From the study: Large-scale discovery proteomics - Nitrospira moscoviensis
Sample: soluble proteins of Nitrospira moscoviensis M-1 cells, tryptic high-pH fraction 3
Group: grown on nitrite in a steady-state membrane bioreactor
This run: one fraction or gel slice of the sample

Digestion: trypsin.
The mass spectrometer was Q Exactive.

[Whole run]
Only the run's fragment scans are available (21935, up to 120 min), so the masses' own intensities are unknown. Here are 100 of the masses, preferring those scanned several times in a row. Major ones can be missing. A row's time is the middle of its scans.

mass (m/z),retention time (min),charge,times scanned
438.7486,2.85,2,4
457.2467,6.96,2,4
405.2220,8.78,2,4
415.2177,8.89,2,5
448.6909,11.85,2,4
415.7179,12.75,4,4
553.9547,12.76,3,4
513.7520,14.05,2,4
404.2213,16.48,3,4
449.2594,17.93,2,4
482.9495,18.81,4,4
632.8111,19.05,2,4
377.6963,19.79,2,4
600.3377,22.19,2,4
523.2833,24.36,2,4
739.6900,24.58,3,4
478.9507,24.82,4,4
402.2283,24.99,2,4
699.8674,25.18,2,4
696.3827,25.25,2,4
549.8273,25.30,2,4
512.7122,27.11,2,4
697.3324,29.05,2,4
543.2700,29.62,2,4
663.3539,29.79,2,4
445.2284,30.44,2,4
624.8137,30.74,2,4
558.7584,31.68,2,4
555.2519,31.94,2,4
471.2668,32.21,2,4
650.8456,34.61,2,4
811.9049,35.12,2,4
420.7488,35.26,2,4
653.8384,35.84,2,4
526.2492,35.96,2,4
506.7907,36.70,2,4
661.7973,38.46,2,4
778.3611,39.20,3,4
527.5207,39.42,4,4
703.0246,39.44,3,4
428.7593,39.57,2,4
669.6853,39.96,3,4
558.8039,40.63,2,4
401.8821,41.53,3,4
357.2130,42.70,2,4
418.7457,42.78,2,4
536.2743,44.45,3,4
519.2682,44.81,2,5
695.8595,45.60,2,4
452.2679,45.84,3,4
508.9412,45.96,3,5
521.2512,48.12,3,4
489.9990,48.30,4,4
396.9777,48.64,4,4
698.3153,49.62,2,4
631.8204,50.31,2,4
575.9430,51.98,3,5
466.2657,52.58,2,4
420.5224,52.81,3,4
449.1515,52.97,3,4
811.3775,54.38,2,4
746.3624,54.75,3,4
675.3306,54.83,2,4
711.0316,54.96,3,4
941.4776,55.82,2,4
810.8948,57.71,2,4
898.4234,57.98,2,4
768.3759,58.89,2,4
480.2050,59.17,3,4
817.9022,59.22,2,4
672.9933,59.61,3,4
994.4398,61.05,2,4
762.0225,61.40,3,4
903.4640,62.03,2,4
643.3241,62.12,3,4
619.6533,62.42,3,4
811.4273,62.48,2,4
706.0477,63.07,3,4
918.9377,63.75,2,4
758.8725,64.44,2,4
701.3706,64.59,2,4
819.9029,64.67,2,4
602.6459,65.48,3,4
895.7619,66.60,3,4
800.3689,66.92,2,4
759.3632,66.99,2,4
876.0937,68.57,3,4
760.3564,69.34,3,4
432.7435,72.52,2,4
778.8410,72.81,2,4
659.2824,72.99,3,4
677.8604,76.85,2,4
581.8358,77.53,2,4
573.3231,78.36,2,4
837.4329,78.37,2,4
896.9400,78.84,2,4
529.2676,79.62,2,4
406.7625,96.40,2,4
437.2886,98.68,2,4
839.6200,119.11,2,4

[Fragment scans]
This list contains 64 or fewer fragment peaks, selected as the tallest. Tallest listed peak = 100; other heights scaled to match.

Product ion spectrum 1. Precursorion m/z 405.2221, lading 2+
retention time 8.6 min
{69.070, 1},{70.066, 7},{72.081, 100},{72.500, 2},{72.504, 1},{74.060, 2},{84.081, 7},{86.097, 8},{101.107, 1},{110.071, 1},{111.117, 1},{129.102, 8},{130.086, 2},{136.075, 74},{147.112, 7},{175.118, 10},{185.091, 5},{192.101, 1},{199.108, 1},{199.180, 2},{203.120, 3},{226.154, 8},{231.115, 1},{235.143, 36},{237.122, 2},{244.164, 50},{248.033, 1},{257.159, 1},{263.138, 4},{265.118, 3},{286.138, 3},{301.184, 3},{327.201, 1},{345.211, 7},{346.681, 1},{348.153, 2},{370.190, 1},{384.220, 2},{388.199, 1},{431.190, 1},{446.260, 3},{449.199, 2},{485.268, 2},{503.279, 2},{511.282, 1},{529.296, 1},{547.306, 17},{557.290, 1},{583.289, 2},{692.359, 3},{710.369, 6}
Top hit: VYTTTPK [99%]
Ion assignments:
{69.070, 1} [none],{70.066, 7} [imm P],{72.081, 100} [imm V],{72.500, 2} [none],{72.504, 1} [none],{74.060, 2} [imm T],{84.081, 7} [imm K-NH3],{86.097, 8} [none],{101.107, 1} [imm K],{110.071, 1} [none],{111.117, 1} [none],{129.102, 8} [y1-H2O+],{130.086, 2} [y1-NH3+],{136.075, 74} [imm Y],{147.112, 7} [y1+],{175.118, 10} [none],{185.091, 5} [none],{192.101, 1} [none],{199.108, 1} [internal TP],{199.180, 2} [none],{203.120, 3} [none],{226.154, 8} [y2-H2O+],{231.115, 1} [none],{235.143, 36} [a2+],{237.122, 2} [internal YT-CO],{244.164, 50} [y2+],{248.033, 1} [none],{257.159, 1} [none],{263.138, 4} [b2+],{265.118, 3} [internal YT],{286.138, 3} [none],{301.184, 3} [none],{327.201, 1} [y3-H2O+],{345.211, 7} [y3+],{346.681, 1} [y6-H2O++],{348.153, 2} [none],{370.190, 1} [none],{384.220, 2} [none],{388.199, 1} [none],{431.190, 1} [none],{446.260, 3} [y4+],{449.199, 2} [none],{485.268, 2} [none],{503.279, 2} [none],{511.282, 1} [none],{529.296, 1} [y5-H2O+],{547.306, 17} [y5+],{557.290, 1} [none],{583.289, 2} [none],{692.359, 3} [y6-H2O+],{710.369, 6} [y6+]

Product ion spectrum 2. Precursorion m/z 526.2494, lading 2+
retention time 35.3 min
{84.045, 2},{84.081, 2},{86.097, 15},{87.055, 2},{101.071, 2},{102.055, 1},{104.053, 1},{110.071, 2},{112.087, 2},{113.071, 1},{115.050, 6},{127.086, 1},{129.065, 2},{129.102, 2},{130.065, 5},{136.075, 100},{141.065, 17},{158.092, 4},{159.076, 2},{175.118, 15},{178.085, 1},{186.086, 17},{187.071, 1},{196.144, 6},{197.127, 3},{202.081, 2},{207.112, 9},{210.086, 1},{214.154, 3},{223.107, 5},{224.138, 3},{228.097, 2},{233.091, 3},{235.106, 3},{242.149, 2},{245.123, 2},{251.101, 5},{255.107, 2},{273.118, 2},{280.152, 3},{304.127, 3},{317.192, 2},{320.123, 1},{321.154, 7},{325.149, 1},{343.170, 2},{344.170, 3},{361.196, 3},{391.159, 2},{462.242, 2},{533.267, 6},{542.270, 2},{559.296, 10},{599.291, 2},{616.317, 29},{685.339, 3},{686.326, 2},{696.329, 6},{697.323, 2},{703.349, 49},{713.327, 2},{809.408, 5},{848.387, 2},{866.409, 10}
Top hit: GGAYSGPTWR [99%]
Ion assignments:
{84.045, 2} [none],{84.081, 2} [none],{86.097, 15} [none],{87.055, 2} [a2+],{101.071, 2} [internal GA-CO],{102.055, 1} [none],{104.053, 1} [none],{110.071, 2} [none],{112.087, 2} [imm R-NH3],{113.071, 1} [none],{115.050, 6} [b2+],{127.086, 1} [none],{129.065, 2} [internal GA],{129.102, 2} [none],{130.065, 5} [none],{136.075, 100} [imm Y],{141.065, 17} [none],{158.092, 4} [a3+],{159.076, 2} [none],{175.118, 15} [y1+],{178.085, 1} [none],{186.086, 17} [b3+],{187.071, 1} [none],{196.144, 6} [none],{197.127, 3} [none],{202.081, 2} [none],{207.112, 9} [internal AY-CO],{210.086, 1} [none],{214.154, 3} [none],{223.107, 5} [internal YS-CO],{224.138, 3} [none],{228.097, 2} [none],{233.091, 3} [internal YS-H2O],{235.106, 3} [internal AY],{242.149, 2} [none],{245.123, 2} [none],{251.101, 5} [internal YS],{255.107, 2} [none],{273.118, 2} [none],{280.152, 3} [none],{304.127, 3} [none],{317.192, 2} [none],{320.123, 1} [none],{321.154, 7} [none],{325.149, 1} [none],{343.170, 2} [y6-H2O++],{344.170, 3} [y2-NH3+],{361.196, 3} [y2+],{391.159, 2} [none],{462.242, 2} [y3+],{533.267, 6} [none],{542.270, 2} [y4-NH3+],{559.296, 10} [y4+],{599.291, 2} [y5-NH3+],{616.317, 29} [y5+],{685.339, 3} [y6-H2O+],{686.326, 2} [y6-NH3+],{696.329, 6} [none],{697.323, 2} [none],{703.349, 49} [y6+],{713.327, 2} [none],{809.408, 5} [none],{848.387, 2} [none],{866.409, 10} [y7+]

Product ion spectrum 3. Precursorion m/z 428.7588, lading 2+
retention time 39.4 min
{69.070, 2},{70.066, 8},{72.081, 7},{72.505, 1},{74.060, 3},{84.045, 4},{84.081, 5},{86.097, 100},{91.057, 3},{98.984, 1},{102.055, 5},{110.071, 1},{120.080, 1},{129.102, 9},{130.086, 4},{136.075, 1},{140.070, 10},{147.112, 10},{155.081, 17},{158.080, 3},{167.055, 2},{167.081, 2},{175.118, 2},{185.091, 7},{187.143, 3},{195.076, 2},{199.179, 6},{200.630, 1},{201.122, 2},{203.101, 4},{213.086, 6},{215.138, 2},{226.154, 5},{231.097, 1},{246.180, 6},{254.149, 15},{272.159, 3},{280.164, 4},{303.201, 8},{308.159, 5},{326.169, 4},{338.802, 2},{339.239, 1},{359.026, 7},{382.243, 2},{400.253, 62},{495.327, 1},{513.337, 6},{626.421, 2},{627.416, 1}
Top hit: ETLIPGVK [99%]
Ion assignments:
{69.070, 2} [none],{70.066, 8} [imm P],{72.081, 7} [imm V],{72.505, 1} [none],{74.060, 3} [imm T],{84.045, 4} [imm E-H2O],{84.081, 5} [imm K-NH3],{86.097, 100} [imm L/I],{91.057, 3} [none],{98.984, 1} [none],{102.055, 5} [a1+],{110.071, 1} [none],{120.080, 1} [none],{129.102, 9} [y1-H2O+],{130.086, 4} [y1-NH3+],{136.075, 1} [none],{140.070, 10} [none],{147.112, 10} [y1+],{155.081, 17} [internal PG],{158.080, 3} [none],{167.055, 2} [none],{167.081, 2} [none],{175.118, 2} [none],{185.091, 7} [none],{187.143, 3} [internal TL-CO],{195.076, 2} [none],{199.179, 6} [none],{200.630, 1} [y4++],{201.122, 2} [none],{203.101, 4} [a2+],{213.086, 6} [b2-H2O+],{215.138, 2} [internal TL],{226.154, 5} [none],{231.097, 1} [b2+],{246.180, 6} [y2+],{254.149, 15} [internal PGV],{272.159, 3} [none],{280.164, 4} [none],{303.201, 8} [y3+],{308.159, 5} [none],{326.169, 4} [b3-H2O+],{338.802, 2} [none],{339.239, 1} [none],{359.026, 7} [none],{382.243, 2} [y4-H2O+],{400.253, 62} [y4+],{495.327, 1} [none],{513.337, 6} [y5+],{626.421, 2} [y6+],{627.416, 1} [none]

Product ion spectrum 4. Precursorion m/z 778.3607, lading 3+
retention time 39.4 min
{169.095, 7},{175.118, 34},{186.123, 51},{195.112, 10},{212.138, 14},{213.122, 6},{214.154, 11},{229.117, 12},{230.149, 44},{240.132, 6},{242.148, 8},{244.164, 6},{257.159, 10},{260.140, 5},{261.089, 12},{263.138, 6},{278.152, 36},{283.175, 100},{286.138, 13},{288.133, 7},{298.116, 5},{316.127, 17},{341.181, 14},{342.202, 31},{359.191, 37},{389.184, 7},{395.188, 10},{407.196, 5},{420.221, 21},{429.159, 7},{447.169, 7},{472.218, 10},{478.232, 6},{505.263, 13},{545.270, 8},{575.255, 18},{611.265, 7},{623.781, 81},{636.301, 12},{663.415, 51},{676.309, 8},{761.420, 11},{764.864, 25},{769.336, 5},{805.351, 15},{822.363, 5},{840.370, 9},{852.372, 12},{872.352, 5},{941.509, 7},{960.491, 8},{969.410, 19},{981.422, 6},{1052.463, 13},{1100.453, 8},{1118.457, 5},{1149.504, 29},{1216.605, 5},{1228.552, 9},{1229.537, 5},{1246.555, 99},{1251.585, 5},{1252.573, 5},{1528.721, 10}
Top hit: TKEWMEPGKPPAESEGTAEMK [99%]
Ion assignments:
{169.095, 7} [internal PA],{175.118, 34} [none],{186.123, 51} [internal GK],{195.112, 10} [internal PP],{212.138, 14} [b2-H2O+],{213.122, 6} [b2-NH3+],{214.154, 11} [none],{229.117, 12} [none],{230.149, 44} [b2+],{240.132, 6} [none],{242.148, 8} [none],{244.164, 6} [none],{257.159, 10} [none],{260.140, 5} [y2-H2O+],{261.089, 12} [internal ME],{263.138, 6} [none],{278.152, 36} [y2+],{283.175, 100} [internal PGK],{286.138, 13} [none],{288.133, 7} [internal EW-CO],{298.116, 5} [internal EW-H2O],{316.127, 17} [internal EW],{341.181, 14} [b3-H2O+],{342.202, 31} [none],{359.191, 37} [b3+],{389.184, 7} [y3-H2O+],{395.188, 10} [internal PPAE],{407.196, 5} [y3+],{420.221, 21} [none],{429.159, 7} [internal EWM-H2O],{447.169, 7} [internal EWM],{472.218, 10} [none],{478.232, 6} [y4+],{505.263, 13} [none],{545.270, 8} [b4+],{575.255, 18} [y11++],{611.265, 7} [internal PPAESE],{623.781, 81} [y12++],{636.301, 12} [y6+],{663.415, 51} [none],{676.309, 8} [b5+],{761.420, 11} [none],{764.864, 25} [y15++],{769.336, 5} [none],{805.351, 15} [b6+],{822.363, 5} [none],{840.370, 9} [none],{852.372, 12} [y8+],{872.352, 5} [none],{941.509, 7} [none],{960.491, 8} [none],{969.410, 19} [none],{981.422, 6} [y9+],{1052.463, 13} [none],{1100.453, 8} [none],{1118.457, 5} [none],{1149.504, 29} [y11+],{1216.605, 5} [none],{1228.552, 9} [y12-H2O+],{1229.537, 5} [y12-NH3+],{1246.555, 99} [y12+],{1251.585, 5} [none],{1252.573, 5} [none],{1528.721, 10} [y15+]

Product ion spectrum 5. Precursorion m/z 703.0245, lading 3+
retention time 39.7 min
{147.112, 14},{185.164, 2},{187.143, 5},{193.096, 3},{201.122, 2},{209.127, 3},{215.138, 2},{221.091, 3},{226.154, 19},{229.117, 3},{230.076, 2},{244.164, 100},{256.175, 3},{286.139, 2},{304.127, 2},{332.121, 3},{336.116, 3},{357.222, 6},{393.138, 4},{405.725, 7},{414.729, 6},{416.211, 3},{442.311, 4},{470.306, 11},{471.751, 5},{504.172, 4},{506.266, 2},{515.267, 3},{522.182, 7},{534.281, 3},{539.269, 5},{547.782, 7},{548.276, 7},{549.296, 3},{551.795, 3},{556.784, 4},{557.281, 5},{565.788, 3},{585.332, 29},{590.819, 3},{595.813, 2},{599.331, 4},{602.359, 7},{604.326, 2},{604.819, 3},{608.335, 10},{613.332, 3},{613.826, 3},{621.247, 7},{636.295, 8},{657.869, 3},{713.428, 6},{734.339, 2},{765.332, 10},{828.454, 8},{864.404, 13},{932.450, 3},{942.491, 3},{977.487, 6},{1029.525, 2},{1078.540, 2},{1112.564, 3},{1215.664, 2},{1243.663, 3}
Top hit: RVTIDKDNSTIVEGYGDPK [99%]
Ion assignments:
{147.112, 14} [y1+],{185.164, 2} [none],{187.143, 5} [internal TI-CO],{193.096, 3} [internal GY-CO],{201.122, 2} [internal VT],{209.127, 3} [none],{215.138, 2} [internal TI],{221.091, 3} [internal GY],{226.154, 19} [y2-H2O+],{229.117, 3} [internal ID],{230.076, 2} [internal DN],{244.164, 100} [y2+],{256.175, 3} [b2+],{286.139, 2} [internal VEG],{304.127, 2} [none],{332.121, 3} [none],{336.116, 3} [internal YGD],{357.222, 6} [b3+],{393.138, 4} [internal GYGD],{405.725, 7} [b7-H2O++],{414.729, 6} [b7++],{416.211, 3} [y4+],{442.311, 4} [a4+],{470.306, 11} [b4+],{471.751, 5} [b8++],{504.172, 4} [none],{506.266, 2} [b9-H2O++],{515.267, 3} [b9++],{522.182, 7} [none],{534.281, 3} [none],{539.269, 5} [none],{547.782, 7} [none],{548.276, 7} [none],{549.296, 3} [none],{551.795, 3} [none],{556.784, 4} [b10-H2O++],{557.281, 5} [b10-NH3++],{565.788, 3} [b10++],{585.332, 29} [b5+],{590.819, 3} [none],{595.813, 2} [none],{599.331, 4} [none],{602.359, 7} [none],{604.326, 2} [none],{604.819, 3} [none],{608.335, 10} [none],{613.332, 3} [b11-H2O++],{613.826, 3} [none],{621.247, 7} [none],{636.295, 8} [y6+],{657.869, 3} [none],{713.428, 6} [b6+],{734.339, 2} [none],{765.332, 10} [y7+],{828.454, 8} [b7+],{864.404, 13} [y8+],{932.450, 3} [b17++],{942.491, 3} [b8+],{977.487, 6} [y9+],{1029.525, 2} [b9+],{1078.540, 2} [y10+],{1112.564, 3} [b10-H2O+],{1215.664, 2} [a11+],{1243.663, 3} [b11+]

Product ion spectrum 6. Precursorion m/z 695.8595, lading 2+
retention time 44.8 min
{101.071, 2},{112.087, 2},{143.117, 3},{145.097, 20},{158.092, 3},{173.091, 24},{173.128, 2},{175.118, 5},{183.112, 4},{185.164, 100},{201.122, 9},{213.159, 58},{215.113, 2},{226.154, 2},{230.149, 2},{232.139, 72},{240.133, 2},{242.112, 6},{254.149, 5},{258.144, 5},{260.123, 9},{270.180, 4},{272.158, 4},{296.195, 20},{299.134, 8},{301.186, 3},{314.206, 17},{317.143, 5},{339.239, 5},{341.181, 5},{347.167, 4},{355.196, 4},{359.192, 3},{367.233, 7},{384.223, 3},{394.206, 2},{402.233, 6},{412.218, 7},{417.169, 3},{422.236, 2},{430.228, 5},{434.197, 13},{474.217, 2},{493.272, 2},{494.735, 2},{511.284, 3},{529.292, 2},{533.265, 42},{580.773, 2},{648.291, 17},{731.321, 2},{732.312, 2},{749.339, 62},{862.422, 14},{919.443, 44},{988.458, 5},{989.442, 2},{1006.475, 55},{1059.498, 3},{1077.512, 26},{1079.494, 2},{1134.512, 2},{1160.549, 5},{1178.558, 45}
Top hit: LVTASGITDVSDGR [99%]
Ion assignments:
{101.071, 2} [none],{112.087, 2} [imm R-NH3],{143.117, 3} [none],{145.097, 20} [internal TA-CO],{158.092, 3} [y1-NH3+],{173.091, 24} [internal TA],{173.128, 2} [internal VT-CO],{175.118, 5} [y1+],{183.112, 4} [internal VT-H2O],{185.164, 100} [a2+],{201.122, 9} [internal VT],{213.159, 58} [b2+],{215.113, 2} [y2-NH3+],{226.154, 2} [none],{230.149, 2} [none],{232.139, 72} [y2+],{240.133, 2} [internal SGI-H2O],{242.112, 6} [internal TAS-H2O],{254.149, 5} [internal VTA-H2O],{258.144, 5} [internal SGI],{260.123, 9} [internal TAS],{270.180, 4} [none],{272.158, 4} [internal VTA],{296.195, 20} [b3-H2O+],{299.134, 8} [none],{301.186, 3} [none],{314.206, 17} [b3+],{317.143, 5} [internal TASG],{339.239, 5} [none],{341.181, 5} [none],{347.167, 4} [y3+],{355.196, 4} [none],{359.192, 3} [internal VTAS],{367.233, 7} [b4-H2O+],{384.223, 3} [none],{394.206, 2} [none],{402.233, 6} [none],{412.218, 7} [none],{417.169, 3} [y4-NH3+],{422.236, 2} [none],{430.228, 5} [none],{434.197, 13} [y4+],{474.217, 2} [none],{493.272, 2} [none],{494.735, 2} [y10-H2O++],{511.284, 3} [b6-H2O+],{529.292, 2} [b6+],{533.265, 42} [y5+],{580.773, 2} [y12-H2O++],{648.291, 17} [y6+],{731.321, 2} [y7-H2O+],{732.312, 2} [y7-NH3+],{749.339, 62} [y7+],{862.422, 14} [y8+],{919.443, 44} [y9+],{988.458, 5} [y10-H2O+],{989.442, 2} [y10-NH3+],{1006.475, 55} [y10+],{1059.498, 3} [y11-H2O+],{1077.512, 26} [y11+],{1079.494, 2} [none],{1134.512, 2} [none],{1160.549, 5} [y12-H2O+],{1178.558, 45} [y12+]

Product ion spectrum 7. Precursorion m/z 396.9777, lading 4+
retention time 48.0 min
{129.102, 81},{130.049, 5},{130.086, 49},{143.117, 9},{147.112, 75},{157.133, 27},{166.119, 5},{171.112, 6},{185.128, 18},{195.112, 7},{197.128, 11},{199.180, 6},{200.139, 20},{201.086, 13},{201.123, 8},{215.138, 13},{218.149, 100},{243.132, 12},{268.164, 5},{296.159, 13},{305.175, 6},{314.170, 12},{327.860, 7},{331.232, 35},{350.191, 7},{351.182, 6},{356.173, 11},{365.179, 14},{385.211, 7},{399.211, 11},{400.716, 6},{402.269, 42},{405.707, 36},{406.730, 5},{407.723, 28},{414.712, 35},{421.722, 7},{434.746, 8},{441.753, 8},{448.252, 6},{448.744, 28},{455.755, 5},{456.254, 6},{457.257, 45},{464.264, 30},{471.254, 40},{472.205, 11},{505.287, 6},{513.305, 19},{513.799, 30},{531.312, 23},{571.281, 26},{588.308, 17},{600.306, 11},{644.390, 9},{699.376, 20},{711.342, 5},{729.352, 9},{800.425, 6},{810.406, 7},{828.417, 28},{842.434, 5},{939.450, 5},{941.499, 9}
Top hit: VAREDKEILEALAK [99%]
Ion assignments:
{129.102, 81} [y1-H2O+],{130.049, 5} [none],{130.086, 49} [y1-NH3+],{143.117, 9} [a2+],{147.112, 75} [y1+],{157.133, 27} [internal AL-CO],{166.119, 5} [y3++],{171.112, 6} [b2+],{185.128, 18} [internal AL],{195.112, 7} [none],{197.128, 11} [none],{199.180, 6} [none],{200.139, 20} [y2-H2O+],{201.086, 13} [internal EA],{201.123, 8} [y2-NH3+],{215.138, 13} [internal EI-CO],{218.149, 100} [y2+],{243.132, 12} [internal EI],{268.164, 5} [none],{296.159, 13} [internal LEA-H2O],{305.175, 6} [none],{314.170, 12} [internal LEA],{327.860, 7} [none],{331.232, 35} [y3+],{350.191, 7} [b6++],{351.182, 6} [none],{356.173, 11} [none],{365.179, 14} [none],{385.211, 7} [none],{399.211, 11} [none],{400.716, 6} [none],{402.269, 42} [y4+],{405.707, 36} [b7-H2O++],{406.730, 5} [none],{407.723, 28} [none],{414.712, 35} [b7++],{421.722, 7} [none],{434.746, 8} [none],{441.753, 8} [none],{448.252, 6} [none],{448.744, 28} [none],{455.755, 5} [none],{456.254, 6} [b4+],{457.257, 45} [none],{464.264, 30} [none],{471.254, 40} [b8++],{472.205, 11} [none],{505.287, 6} [none],{513.305, 19} [y5-H2O+],{513.799, 30} [none],{531.312, 23} [y5+],{571.281, 26} [b5+],{588.308, 17} [none],{600.306, 11} [none],{644.390, 9} [y6+],{699.376, 20} [b6+],{711.342, 5} [none],{729.352, 9} [none],{800.425, 6} [a7+],{810.406, 7} [b7-H2O+],{828.417, 28} [b7+],{842.434, 5} [none],{939.450, 5} [none],{941.499, 9} [b8+]

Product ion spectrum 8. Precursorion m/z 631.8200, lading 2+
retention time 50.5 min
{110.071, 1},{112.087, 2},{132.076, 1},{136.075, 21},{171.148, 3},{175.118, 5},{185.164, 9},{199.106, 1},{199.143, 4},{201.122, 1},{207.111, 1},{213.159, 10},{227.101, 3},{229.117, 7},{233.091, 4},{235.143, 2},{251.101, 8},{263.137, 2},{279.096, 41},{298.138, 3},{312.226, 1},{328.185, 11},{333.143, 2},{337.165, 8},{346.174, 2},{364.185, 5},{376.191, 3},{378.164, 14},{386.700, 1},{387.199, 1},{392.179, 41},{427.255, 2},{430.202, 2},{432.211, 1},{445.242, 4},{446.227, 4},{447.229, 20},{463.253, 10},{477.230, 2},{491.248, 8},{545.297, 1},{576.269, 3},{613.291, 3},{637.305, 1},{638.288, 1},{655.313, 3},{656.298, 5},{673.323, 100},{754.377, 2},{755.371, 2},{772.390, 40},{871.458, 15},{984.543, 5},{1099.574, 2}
Top hit: YDLVVPEAGGSR [99%]
Ion assignments:
{110.071, 1} [none],{112.087, 2} [imm R-NH3],{132.076, 1} [none],{136.075, 21} [imm Y],{171.148, 3} [internal VV-CO],{175.118, 5} [y1+],{185.164, 9} [internal LV-CO],{199.106, 1} [internal PE-CO],{199.143, 4} [internal VV],{201.122, 1} [internal DL-CO],{207.111, 1} [none],{213.159, 10} [internal LV],{227.101, 3} [internal PE],{229.117, 7} [internal DL],{233.091, 4} [none],{235.143, 2} [none],{251.101, 8} [a2+],{263.137, 2} [none],{279.096, 41} [b2+],{298.138, 3} [internal PEA],{312.226, 1} [internal LVV],{328.185, 11} [internal DLV],{333.143, 2} [none],{337.165, 8} [y7++],{346.174, 2} [none],{364.185, 5} [a3+],{376.191, 3} [y4+],{378.164, 14} [none],{386.700, 1} [y8++],{387.199, 1} [none],{392.179, 41} [b3+],{427.255, 2} [internal DLVV],{430.202, 2} [y5-NH3+],{432.211, 1} [none],{445.242, 4} [none],{446.227, 4} [none],{447.229, 20} [y5+],{463.253, 10} [a4+],{477.230, 2} [none],{491.248, 8} [b4+],{545.297, 1} [none],{576.269, 3} [y6+],{613.291, 3} [none],{637.305, 1} [none],{638.288, 1} [none],{655.313, 3} [y7-H2O+],{656.298, 5} [y7-NH3+],{673.323, 100} [y7+],{754.377, 2} [y8-H2O+],{755.371, 2} [y8-NH3+],{772.390, 40} [y8+],{871.458, 15} [y9+],{984.543, 5} [y10+],{1099.574, 2} [y11+]

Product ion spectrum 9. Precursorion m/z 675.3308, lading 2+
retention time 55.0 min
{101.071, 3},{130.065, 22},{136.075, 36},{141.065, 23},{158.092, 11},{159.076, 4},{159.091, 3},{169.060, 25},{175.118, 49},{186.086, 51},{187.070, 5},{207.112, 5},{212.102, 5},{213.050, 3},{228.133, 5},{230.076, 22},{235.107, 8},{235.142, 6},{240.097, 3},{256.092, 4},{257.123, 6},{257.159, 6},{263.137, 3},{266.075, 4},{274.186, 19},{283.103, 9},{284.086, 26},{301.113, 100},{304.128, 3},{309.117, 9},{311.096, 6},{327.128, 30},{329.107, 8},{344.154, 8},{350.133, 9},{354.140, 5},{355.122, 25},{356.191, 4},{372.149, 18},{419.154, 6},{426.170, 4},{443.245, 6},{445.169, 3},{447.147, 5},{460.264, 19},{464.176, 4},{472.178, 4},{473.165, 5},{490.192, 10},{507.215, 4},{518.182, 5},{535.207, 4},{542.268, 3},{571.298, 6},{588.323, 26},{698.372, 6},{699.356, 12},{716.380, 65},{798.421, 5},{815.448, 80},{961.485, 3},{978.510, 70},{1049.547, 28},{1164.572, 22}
Top hit: ANDAYVQQWVR [99%]
Ion assignments:
{101.071, 3} [imm Q],{130.065, 22} [none],{136.075, 36} [imm Y],{141.065, 23} [none],{158.092, 11} [a2+],{159.076, 4} [internal DA-CO],{159.091, 3} [imm W],{169.060, 25} [b2-NH3+],{175.118, 49} [y1+],{186.086, 51} [b2+],{187.070, 5} [internal DA],{207.112, 5} [internal AY-CO],{212.102, 5} [none],{213.050, 3} [none],{228.133, 5} [internal VQ],{230.076, 22} [internal ND],{235.107, 8} [internal AY],{235.142, 6} [internal YV-CO],{240.097, 3} [none],{256.092, 4} [none],{257.123, 6} [internal QQ],{257.159, 6} [y2-NH3+],{263.137, 3} [internal YV],{266.075, 4} [none],{274.186, 19} [y2+],{283.103, 9} [b3-H2O+],{284.086, 26} [b3-NH3+],{301.113, 100} [b3+],{304.128, 3} [none],{309.117, 9} [none],{311.096, 6} [none],{327.128, 30} [none],{329.107, 8} [none],{344.154, 8} [a4+],{350.133, 9} [internal DAY],{354.140, 5} [b4-H2O+],{355.122, 25} [b4-NH3+],{356.191, 4} [internal VQQ],{372.149, 18} [b4+],{419.154, 6} [none],{426.170, 4} [none],{443.245, 6} [none],{445.169, 3} [none],{447.147, 5} [none],{460.264, 19} [y3+],{464.176, 4} [internal NDAY],{472.178, 4} [none],{473.165, 5} [none],{490.192, 10} [none],{507.215, 4} [a5+],{518.182, 5} [b5-NH3+],{535.207, 4} [b5+],{542.268, 3} [internal VQQW],{571.298, 6} [y4-NH3+],{588.323, 26} [y4+],{698.372, 6} [none],{699.356, 12} [y5-NH3+],{716.380, 65} [y5+],{798.421, 5} [y6-NH3+],{815.448, 80} [y6+],{961.485, 3} [y7-NH3+],{978.510, 70} [y7+],{1049.547, 28} [y8+],{1164.572, 22} [y9+]

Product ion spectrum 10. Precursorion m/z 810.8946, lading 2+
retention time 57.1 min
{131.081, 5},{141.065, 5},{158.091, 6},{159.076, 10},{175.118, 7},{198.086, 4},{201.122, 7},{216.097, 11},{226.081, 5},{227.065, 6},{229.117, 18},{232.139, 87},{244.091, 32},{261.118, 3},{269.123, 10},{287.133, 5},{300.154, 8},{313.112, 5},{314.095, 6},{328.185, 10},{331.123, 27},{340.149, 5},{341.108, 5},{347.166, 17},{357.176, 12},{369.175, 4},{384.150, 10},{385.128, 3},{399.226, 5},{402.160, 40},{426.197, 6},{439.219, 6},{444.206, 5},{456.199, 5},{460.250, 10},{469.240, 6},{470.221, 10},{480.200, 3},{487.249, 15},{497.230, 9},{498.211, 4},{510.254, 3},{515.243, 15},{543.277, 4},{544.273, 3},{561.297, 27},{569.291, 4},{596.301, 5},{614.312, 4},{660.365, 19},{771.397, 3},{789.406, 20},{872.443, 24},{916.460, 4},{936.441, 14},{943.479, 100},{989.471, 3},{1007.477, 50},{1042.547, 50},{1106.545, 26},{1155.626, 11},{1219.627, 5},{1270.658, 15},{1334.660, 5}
Top hit: ASQDLVAM(+15.99)EVTLDGR [99%]
Ion assignments:
{131.081, 5} [a2+],{141.065, 5} [b2-H2O+],{158.091, 6} [y1-NH3+],{159.076, 10} [b2+],{175.118, 7} [y1+],{198.086, 4} [internal SQ-H2O],{201.122, 7} [internal VT],{216.097, 11} [internal SQ],{226.081, 5} [none],{227.065, 6} [none],{229.117, 18} [internal DL],{232.139, 87} [y2+],{244.091, 32} [internal QD],{261.118, 3} [none],{269.123, 10} [b3-H2O+],{287.133, 5} [b3+],{300.154, 8} [none],{313.112, 5} [internal SQD-H2O],{314.095, 6} [none],{328.185, 10} [internal DLV],{331.123, 27} [internal SQD],{340.149, 5} [none],{341.108, 5} [none],{347.166, 17} [y3+],{357.176, 12} [internal QDL],{369.175, 4} [none],{384.150, 10} [b4-H2O+],{385.128, 3} [none],{399.226, 5} [none],{402.160, 40} [b4+],{426.197, 6} [none],{439.219, 6} [none],{444.206, 5} [internal SQDL],{456.199, 5} [none],{460.250, 10} [y4+],{469.240, 6} [none],{470.221, 10} [none],{480.200, 3} [none],{487.249, 15} [a5+],{497.230, 9} [b5-H2O+],{498.211, 4} [none],{510.254, 3} [none],{515.243, 15} [b5+],{543.277, 4} [none],{544.273, 3} [y5-NH3+],{561.297, 27} [y5+],{569.291, 4} [none],{596.301, 5} [b6-H2O+],{614.312, 4} [b6+],{660.365, 19} [y6+],{771.397, 3} [y7-H2O+],{789.406, 20} [y7+],{872.443, 24} [y8-CH4SO+],{916.460, 4} [none],{936.441, 14} [y8+],{943.479, 100} [y9-CH4SO+],{989.471, 3} [y9-H2O+],{1007.477, 50} [y9+],{1042.547, 50} [y10-CH4SO+],{1106.545, 26} [y10+],{1155.626, 11} [y11-CH4SO+],{1219.627, 5} [y11+],{1270.658, 15} [y12-CH4SO+],{1334.660, 5} [y12+]

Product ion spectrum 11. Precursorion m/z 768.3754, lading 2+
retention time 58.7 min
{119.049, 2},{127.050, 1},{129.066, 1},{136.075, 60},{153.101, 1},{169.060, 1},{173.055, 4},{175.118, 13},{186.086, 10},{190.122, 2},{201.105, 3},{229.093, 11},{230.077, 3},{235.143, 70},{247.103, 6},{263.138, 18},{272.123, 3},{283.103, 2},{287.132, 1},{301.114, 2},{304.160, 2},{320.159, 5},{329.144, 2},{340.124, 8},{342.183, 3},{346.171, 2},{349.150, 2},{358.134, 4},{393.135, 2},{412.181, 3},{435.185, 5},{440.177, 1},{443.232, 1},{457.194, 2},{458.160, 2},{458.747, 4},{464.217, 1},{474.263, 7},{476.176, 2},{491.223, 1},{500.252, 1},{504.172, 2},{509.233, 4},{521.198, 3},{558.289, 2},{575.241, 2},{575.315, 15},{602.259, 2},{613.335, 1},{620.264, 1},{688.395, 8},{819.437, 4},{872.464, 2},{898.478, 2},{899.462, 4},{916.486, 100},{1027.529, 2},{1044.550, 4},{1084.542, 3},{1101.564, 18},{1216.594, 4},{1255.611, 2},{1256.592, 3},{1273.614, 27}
Top hit: YVGDGQPMITGLER [99%]
Ion assignments:
{119.049, 2} [none],{127.050, 1} [none],{129.066, 1} [none],{136.075, 60} [imm Y],{153.101, 1} [none],{169.060, 1} [none],{173.055, 4} [internal GD],{175.118, 13} [y1+],{186.086, 10} [internal GQ],{190.122, 2} [none],{201.105, 3} [none],{229.093, 11} [none],{230.077, 3} [internal GDG],{235.143, 70} [a2+],{247.103, 6} [none],{263.138, 18} [b2+],{272.123, 3} [internal VGD],{283.103, 2} [none],{287.132, 1} [y2-NH3+],{301.114, 2} [internal DGQ],{304.160, 2} [y2+],{320.159, 5} [b3+],{329.144, 2} [internal VGDG],{340.124, 8} [none],{342.183, 3} [internal PMI],{346.171, 2} [none],{349.150, 2} [none],{358.134, 4} [internal GDGQ],{393.135, 2} [none],{412.181, 3} [none],{435.185, 5} [b4+],{440.177, 1} [none],{443.232, 1} [internal PMIT],{457.194, 2} [none],{458.160, 2} [none],{458.747, 4} [y8++],{464.217, 1} [none],{474.263, 7} [y4+],{476.176, 2} [none],{491.223, 1} [none],{500.252, 1} [internal PMITG],{504.172, 2} [none],{509.233, 4} [none],{521.198, 3} [none],{558.289, 2} [y5-NH3+],{575.241, 2} [none],{575.315, 15} [y5+],{602.259, 2} [b6-H2O+],{613.335, 1} [internal PMITGL],{620.264, 1} [b6+],{688.395, 8} [y6+],{819.437, 4} [y7+],{872.464, 2} [none],{898.478, 2} [y8-H2O+],{899.462, 4} [y8-NH3+],{916.486, 100} [y8+],{1027.529, 2} [none],{1044.550, 4} [y9+],{1084.542, 3} [y10-NH3+],{1101.564, 18} [y10+],{1216.594, 4} [y11+],{1255.611, 2} [y12-H2O+],{1256.592, 3} [y12-NH3+],{1273.614, 27} [y12+]

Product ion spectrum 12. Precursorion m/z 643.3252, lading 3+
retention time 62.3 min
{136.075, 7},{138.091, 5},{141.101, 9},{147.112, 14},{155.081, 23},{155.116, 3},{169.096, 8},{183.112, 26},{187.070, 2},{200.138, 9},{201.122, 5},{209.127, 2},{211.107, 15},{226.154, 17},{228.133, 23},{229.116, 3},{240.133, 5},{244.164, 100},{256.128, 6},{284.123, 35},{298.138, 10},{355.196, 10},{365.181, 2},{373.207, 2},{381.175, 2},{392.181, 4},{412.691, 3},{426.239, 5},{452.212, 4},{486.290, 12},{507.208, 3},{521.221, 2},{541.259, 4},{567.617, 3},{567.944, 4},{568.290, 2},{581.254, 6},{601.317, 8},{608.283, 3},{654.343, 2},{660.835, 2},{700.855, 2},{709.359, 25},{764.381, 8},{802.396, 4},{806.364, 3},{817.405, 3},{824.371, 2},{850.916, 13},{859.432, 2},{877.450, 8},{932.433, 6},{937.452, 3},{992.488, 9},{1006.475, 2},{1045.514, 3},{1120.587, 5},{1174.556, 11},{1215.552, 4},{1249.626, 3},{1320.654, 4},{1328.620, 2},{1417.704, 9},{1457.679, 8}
Top hit: INPGEPAEKDLYDLEPK [99%]
Ion assignments:
{136.075, 7} [imm Y],{138.091, 5} [none],{141.101, 9} [internal PA-CO],{147.112, 14} [y1+],{155.081, 23} [internal PG],{155.116, 3} [none],{169.096, 8} [internal PA],{183.112, 26} [none],{187.070, 2} [internal GE],{200.138, 9} [a2+],{201.122, 5} [internal DL-CO],{209.127, 2} [none],{211.107, 15} [b2-NH3+],{226.154, 17} [y2-H2O+],{228.133, 23} [b2+],{229.116, 3} [internal DL],{240.133, 5} [none],{244.164, 100} [y2+],{256.128, 6} [none],{284.123, 35} [internal PGE],{298.138, 10} [internal EPA],{355.196, 10} [y3-H2O+],{365.181, 2} [b4-NH3+],{373.207, 2} [y3+],{381.175, 2} [internal PGEP],{392.181, 4} [internal DLY],{412.691, 3} [none],{426.239, 5} [none],{452.212, 4} [internal PGEPA],{486.290, 12} [y4+],{507.208, 3} [internal DLYD],{521.221, 2} [internal YDLE],{541.259, 4} [internal PAEKD],{567.617, 3} [y15+++],{567.944, 4} [none],{568.290, 2} [none],{581.254, 6} [internal PGEPAE],{601.317, 8} [y5+],{608.283, 3} [none],{654.343, 2} [internal PAEKDL],{660.835, 2} [y11++],{700.855, 2} [y12-NH3++],{709.359, 25} [y12++],{764.381, 8} [y6+],{802.396, 4} [y14++],{806.364, 3} [none],{817.405, 3} [none],{824.371, 2} [none],{850.916, 13} [y15++],{859.432, 2} [none],{877.450, 8} [none],{932.433, 6} [none],{937.452, 3} [none],{992.488, 9} [y8+],{1006.475, 2} [none],{1045.514, 3} [none],{1120.587, 5} [y9+],{1174.556, 11} [none],{1215.552, 4} [none],{1249.626, 3} [y10+],{1320.654, 4} [y11+],{1328.620, 2} [none],{1417.704, 9} [y12+],{1457.679, 8} [none]

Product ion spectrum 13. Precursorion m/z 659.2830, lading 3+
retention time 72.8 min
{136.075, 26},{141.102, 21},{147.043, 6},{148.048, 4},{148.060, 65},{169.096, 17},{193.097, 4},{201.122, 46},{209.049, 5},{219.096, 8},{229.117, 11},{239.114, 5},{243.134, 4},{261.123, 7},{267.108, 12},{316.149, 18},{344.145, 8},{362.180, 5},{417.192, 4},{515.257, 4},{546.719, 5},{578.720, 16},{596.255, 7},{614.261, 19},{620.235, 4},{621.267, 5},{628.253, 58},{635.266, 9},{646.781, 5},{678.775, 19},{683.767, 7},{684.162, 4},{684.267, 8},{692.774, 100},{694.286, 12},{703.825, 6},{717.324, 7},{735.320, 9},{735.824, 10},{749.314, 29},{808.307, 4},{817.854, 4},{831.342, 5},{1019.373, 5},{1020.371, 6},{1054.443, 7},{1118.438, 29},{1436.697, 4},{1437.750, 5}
Top hit: DLDEM(+15.99)HDFVHEIYPAE [99%]
Ion assignments:
{136.075, 26} [imm Y],{141.102, 21} [internal PA-CO],{147.043, 6} [none],{148.048, 4} [none],{148.060, 65} [y1+],{169.096, 17} [internal PA],{193.097, 4} [none],{201.122, 46} [a2+],{209.049, 5} [none],{219.096, 8} [y2+],{229.117, 11} [b2+],{239.114, 5} [internal HE-CO],{243.134, 4} [internal EI],{261.123, 7} [internal YP],{267.108, 12} [internal HE],{316.149, 18} [y3+],{344.145, 8} [b3+],{362.180, 5} [none],{417.192, 4} [none],{515.257, 4} [none],{546.719, 5} [none],{578.720, 16} [none],{596.255, 7} [none],{614.261, 19} [none],{620.235, 4} [none],{621.267, 5} [none],{628.253, 58} [b10++],{635.266, 9} [none],{646.781, 5} [none],{678.775, 19} [none],{683.767, 7} [b11-H2O++],{684.162, 4} [none],{684.267, 8} [b11-H2O++ iso1],{692.774, 100} [b11++],{694.286, 12} [none],{703.825, 6} [none],{717.324, 7} [none],{735.320, 9} [none],{735.824, 10} [none],{749.314, 29} [b12++],{808.307, 4} [b7-CH4SO+],{817.854, 4} [none],{831.342, 5} [none],{1019.373, 5} [b8+],{1020.371, 6} [b8+ iso1],{1054.443, 7} [b9-CH4SO+],{1118.438, 29} [b9+],{1436.697, 4} [none],{1437.750, 5} [none]

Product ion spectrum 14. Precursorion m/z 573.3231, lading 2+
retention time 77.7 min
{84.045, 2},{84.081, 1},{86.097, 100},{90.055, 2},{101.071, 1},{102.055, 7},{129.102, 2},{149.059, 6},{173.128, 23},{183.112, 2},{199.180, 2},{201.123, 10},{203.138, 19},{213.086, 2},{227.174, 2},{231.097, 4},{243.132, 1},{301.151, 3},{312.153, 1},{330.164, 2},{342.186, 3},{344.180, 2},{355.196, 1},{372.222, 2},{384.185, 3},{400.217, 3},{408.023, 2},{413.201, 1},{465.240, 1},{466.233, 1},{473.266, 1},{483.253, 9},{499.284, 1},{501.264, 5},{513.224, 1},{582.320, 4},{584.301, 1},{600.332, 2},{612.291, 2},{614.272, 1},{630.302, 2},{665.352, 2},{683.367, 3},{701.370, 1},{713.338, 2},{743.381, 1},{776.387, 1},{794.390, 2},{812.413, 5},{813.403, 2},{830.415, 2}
Top hit: TVGSGVVTEILA [99%]
Ion assignments:
{84.045, 2} [imm E-H2O],{84.081, 1} [none],{86.097, 100} [imm L/I],{90.055, 2} [y1+],{101.071, 1} [none],{102.055, 7} [imm E],{129.102, 2} [none],{149.059, 6} [none],{173.128, 23} [a2+],{183.112, 2} [b2-H2O+],{199.180, 2} [internal IL-CO],{201.123, 10} [b2+],{203.138, 19} [y2+],{213.086, 2} [internal TE-H2O],{227.174, 2} [internal IL],{231.097, 4} [internal TE],{243.132, 1} [internal EI],{301.151, 3} [internal VGSG],{312.153, 1} [internal VTE-H2O],{330.164, 2} [internal VTE],{342.186, 3} [none],{344.180, 2} [internal TEI],{355.196, 1} [none],{372.222, 2} [none],{384.185, 3} [b5-H2O+],{400.217, 3} [none],{408.023, 2} [none],{413.201, 1} [none],{465.240, 1} [none],{466.233, 1} [none],{473.266, 1} [a6+],{483.253, 9} [b6-H2O+],{499.284, 1} [none],{501.264, 5} [b6+],{513.224, 1} [none],{582.320, 4} [b7-H2O+],{584.301, 1} [none],{600.332, 2} [b7+],{612.291, 2} [none],{614.272, 1} [none],{630.302, 2} [none],{665.352, 2} [none],{683.367, 3} [b8-H2O+],{701.370, 1} [none],{713.338, 2} [none],{743.381, 1} [none],{776.387, 1} [none],{794.390, 2} [none],{812.413, 5} [b9-H2O+],{813.403, 2} [none],{830.415, 2} [b9+]

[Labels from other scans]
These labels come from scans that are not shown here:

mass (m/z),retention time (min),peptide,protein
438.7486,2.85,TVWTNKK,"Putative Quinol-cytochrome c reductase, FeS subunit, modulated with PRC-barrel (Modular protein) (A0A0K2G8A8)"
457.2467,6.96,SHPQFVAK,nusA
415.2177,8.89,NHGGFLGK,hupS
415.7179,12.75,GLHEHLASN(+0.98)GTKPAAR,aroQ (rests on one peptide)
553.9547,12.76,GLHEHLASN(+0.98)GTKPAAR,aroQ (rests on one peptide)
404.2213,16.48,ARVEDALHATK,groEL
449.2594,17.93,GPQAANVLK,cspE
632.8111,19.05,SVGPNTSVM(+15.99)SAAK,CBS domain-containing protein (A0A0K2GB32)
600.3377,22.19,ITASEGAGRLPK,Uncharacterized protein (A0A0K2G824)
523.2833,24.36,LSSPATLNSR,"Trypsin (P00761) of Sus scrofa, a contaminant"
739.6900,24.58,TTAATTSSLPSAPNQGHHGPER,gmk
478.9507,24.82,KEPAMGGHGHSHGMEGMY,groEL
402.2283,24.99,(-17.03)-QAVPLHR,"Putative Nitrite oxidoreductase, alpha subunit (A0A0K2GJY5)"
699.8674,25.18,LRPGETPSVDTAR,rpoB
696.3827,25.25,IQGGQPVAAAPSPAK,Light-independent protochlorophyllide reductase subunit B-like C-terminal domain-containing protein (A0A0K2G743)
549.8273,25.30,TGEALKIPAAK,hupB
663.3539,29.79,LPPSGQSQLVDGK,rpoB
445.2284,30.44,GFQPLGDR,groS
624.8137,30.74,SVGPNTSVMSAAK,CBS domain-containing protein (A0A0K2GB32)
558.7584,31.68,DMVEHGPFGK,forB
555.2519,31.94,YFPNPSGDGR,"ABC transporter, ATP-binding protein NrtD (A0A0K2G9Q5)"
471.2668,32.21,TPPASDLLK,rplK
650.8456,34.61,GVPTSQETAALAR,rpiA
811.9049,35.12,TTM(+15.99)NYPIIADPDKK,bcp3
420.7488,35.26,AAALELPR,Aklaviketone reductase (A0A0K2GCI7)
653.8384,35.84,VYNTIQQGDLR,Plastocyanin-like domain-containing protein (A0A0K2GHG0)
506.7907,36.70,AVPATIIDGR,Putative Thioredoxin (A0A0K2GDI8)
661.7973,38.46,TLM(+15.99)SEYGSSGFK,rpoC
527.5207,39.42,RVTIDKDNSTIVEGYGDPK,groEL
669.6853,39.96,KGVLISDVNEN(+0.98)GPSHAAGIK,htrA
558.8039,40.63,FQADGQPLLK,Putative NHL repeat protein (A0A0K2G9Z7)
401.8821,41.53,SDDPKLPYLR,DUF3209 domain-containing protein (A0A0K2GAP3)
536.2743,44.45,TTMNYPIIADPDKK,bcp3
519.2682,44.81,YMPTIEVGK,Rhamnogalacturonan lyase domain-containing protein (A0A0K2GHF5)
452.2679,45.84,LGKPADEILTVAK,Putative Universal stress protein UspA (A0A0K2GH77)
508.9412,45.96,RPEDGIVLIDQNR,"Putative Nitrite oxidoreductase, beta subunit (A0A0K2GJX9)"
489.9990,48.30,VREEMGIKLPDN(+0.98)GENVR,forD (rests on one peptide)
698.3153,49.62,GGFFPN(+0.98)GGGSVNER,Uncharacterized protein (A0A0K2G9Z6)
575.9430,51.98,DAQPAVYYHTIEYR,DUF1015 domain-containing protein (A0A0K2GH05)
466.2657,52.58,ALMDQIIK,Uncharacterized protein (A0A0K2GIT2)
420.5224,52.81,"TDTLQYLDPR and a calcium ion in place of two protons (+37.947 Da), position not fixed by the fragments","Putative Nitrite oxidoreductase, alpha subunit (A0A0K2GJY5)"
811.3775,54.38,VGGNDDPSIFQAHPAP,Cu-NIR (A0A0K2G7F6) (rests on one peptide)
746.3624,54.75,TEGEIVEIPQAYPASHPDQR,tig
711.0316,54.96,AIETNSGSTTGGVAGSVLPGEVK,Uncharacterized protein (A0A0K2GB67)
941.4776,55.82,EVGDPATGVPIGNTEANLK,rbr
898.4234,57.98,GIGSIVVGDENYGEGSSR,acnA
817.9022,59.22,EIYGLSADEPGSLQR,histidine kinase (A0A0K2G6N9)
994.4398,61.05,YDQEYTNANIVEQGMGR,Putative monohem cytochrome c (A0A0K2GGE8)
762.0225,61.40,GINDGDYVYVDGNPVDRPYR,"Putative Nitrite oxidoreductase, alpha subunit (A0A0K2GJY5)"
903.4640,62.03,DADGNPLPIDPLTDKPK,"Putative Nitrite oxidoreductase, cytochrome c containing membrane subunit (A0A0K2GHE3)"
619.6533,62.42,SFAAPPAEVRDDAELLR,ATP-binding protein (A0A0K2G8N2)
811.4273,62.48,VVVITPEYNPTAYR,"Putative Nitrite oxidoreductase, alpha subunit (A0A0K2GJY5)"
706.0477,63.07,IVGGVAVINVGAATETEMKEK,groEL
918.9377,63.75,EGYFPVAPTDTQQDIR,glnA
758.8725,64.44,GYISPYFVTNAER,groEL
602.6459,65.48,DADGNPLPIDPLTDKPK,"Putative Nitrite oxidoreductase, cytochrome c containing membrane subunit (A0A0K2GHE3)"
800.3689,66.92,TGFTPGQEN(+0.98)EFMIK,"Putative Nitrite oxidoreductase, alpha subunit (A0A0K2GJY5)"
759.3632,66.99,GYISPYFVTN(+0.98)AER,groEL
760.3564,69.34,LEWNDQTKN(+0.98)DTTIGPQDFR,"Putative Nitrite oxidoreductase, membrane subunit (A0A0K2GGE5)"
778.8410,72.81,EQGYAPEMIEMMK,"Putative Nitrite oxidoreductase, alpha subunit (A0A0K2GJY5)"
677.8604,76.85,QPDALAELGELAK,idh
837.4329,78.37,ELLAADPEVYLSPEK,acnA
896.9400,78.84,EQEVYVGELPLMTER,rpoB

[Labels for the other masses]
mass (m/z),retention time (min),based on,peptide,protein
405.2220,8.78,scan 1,VYTTTPK,rpsL
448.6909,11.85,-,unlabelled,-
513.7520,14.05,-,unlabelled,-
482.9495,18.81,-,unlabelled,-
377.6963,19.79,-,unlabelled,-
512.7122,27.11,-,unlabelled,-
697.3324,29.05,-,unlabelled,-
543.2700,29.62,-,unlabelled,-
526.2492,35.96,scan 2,GGAYSGPTWR,"Putative Nitrite oxidoreductase, membrane subunit (A0A0K2GGE5)"
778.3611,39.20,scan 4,TKEWMEPGKPPAESEGTAEMK,DUF1579 domain-containing protein (A0A0K2G7H0)
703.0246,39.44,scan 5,RVTIDKDNSTIVEGYGDPK,groEL
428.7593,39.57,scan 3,ETLIPGVK,mrp
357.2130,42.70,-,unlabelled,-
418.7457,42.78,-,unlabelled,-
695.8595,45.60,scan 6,LVTASGITDVSDGR,prcB
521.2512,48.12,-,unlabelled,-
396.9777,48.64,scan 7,VAREDKEILEALAK,bcp2
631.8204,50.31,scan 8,YDLVVPEAGGSR,Plastocyanin-like domain-containing protein (A0A0K2GHG0)
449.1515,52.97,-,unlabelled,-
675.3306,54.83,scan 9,ANDAYVQQWVR,Alginate export domain-containing protein (A0A0K2GIM6)
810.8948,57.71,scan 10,ASQDLVAM(+15.99)EVTLDGR,Uncharacterized protein (A0A0K2GIT2)
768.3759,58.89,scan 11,YVGDGQPMITGLER,rpsH
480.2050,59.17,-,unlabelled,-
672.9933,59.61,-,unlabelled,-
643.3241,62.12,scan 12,INPGEPAEKDLYDLEPK,glnA
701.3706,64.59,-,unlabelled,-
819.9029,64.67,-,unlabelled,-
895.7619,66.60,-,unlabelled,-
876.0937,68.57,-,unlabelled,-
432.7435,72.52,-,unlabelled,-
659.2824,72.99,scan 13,DLDEM(+15.99)HDFVHEIYPAE,DUF3209 domain-containing protein (A0A0K2GAP3)
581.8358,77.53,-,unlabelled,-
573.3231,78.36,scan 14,TVGSGVVTEILA,tufB
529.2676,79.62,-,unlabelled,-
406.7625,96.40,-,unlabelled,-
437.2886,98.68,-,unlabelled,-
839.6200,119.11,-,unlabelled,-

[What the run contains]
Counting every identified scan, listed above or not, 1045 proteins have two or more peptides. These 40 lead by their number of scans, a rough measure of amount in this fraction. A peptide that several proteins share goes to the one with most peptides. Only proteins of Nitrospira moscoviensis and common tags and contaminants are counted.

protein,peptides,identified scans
"Putative Nitrite oxidoreductase, alpha subunit (NITMOv2_4538, A0A0K2GJY5)",62,298
"Chaperonin GroEL (groEL, A0A0K2G9S5)",55,233
"Putative Nitrite oxidoreductase, beta subunit (NITMOv2_4533, A0A0K2GJX9)",24,127
"Plastocyanin-like domain-containing protein (NITMOv2_3660, A0A0K2GHG0)",31,114
"DNA-directed RNA polymerase subunit beta (rpoB, A0A0K2GAJ6)",46,106
"Isocitrate dehydrogenase [NADP] (idh, A0A0K2G8E9)",34,95
"Co-chaperonin GroES (groS, A0A0K2GAU8)",13,93
"Putative Nitrite oxidoreductase, cytochrome c containing membrane subunit (NITMOv2_3640, A0A0K2GHE3)",16,75
"DNA-directed RNA polymerase subunit beta' (rpoC, A0A0K2G9J9)",34,71
"Glutamine synthetase (glnA, A0A0K2G9R8)",17,69
"Peroxiredoxin (bcp2, A0A0K2GIB3)",12,61
"Small ribosomal subunit protein bS1 (rpsA, A0A0K2G782)",20,54
"Peroxiredoxin (bcp3, A0A0K2GCR5)",14,49
"ATP synthase subunit beta (atpD, A0A0K2G7Z8)",12,49
"Uncharacterized protein (NITMOv2_1768, A0A0K2GB67)",11,47
"Elongation factor G (fusA, A0A0K2G9I2)",20,43
"Elongation factor Tu (tufB, A0A0K2G9S8)",17,42
"Alginate export domain-containing protein (NITMOv2_4425, A0A0K2GIM6)",11,41
"Putative monohem cytochrome c (NITMOv2_3641, A0A0K2GGE8)",5,40
"Rubrerythrin (rbr, A0A0K2GJA4)",4,37
"Aconitate hydratase A (acnA, A0A0K2G845)",14,35
"Chaperone protein DnaK (dnaK, A0A0K2GDF1)",15,33
"ATP synthase subunit alpha (atpA, A0A0K2G725)",13,33
"Cyanate hydratase (cynS, A0A0K2GAS4)",6,31
"OmpA-like domain-containing protein (NITMOv2_2507, A0A0K2GD97)",12,29
"Uncharacterized protein (NITMOv2_4476, A0A0K2GIT2)",5,29
"Cysteine desulfurase IscS (iscS, A0A0K2GIC1)",13,26
"Rhamnogalacturonan lyase domain-containing protein (NITMOv2_3655, A0A0K2GHF5)",13,26
"Proteasome subunit beta (prcB, A0A0K2GG69)",11,26
"Putative Universal stress protein UspA (NITMOv2_3819, A0A0K2GH77)",9,26
"HU, DNA-binding transcriptional regulator, beta subunit (hupB, A0A0K2G735)",7,26
"Pyruvate, phosphate dikinase (ppdK, A0A0K2GF53)",12,25
"Putative Nitrite oxidoreductase, membrane subunit (NITMOv2_3624, A0A0K2GGE5)",11,25
"2-oxoacid:ferredoxin oxidoreductase, beta subunit (forB, A0A0K2G8D4)",9,25
"Protein translocase subunit SecA (secA, A0A0K2G7Q5)",13,24
"Putative dihem cytochrome c (NITMOv2_3642, A0A0K2GGR8)",9,24
"Transcription termination/antitermination protein NusA (nusA, A0A0K2GIS2)",12,23
"Putative oxidoreductase (NITMOv2_0018, A0A0K2G7A5)",9,23
"Large ribosomal subunit protein uL3 (rplC, A0A0K2G9U3)",9,23
"DUF3209 domain-containing protein (NITMOv2_1591, A0A0K2GAP3)",6,23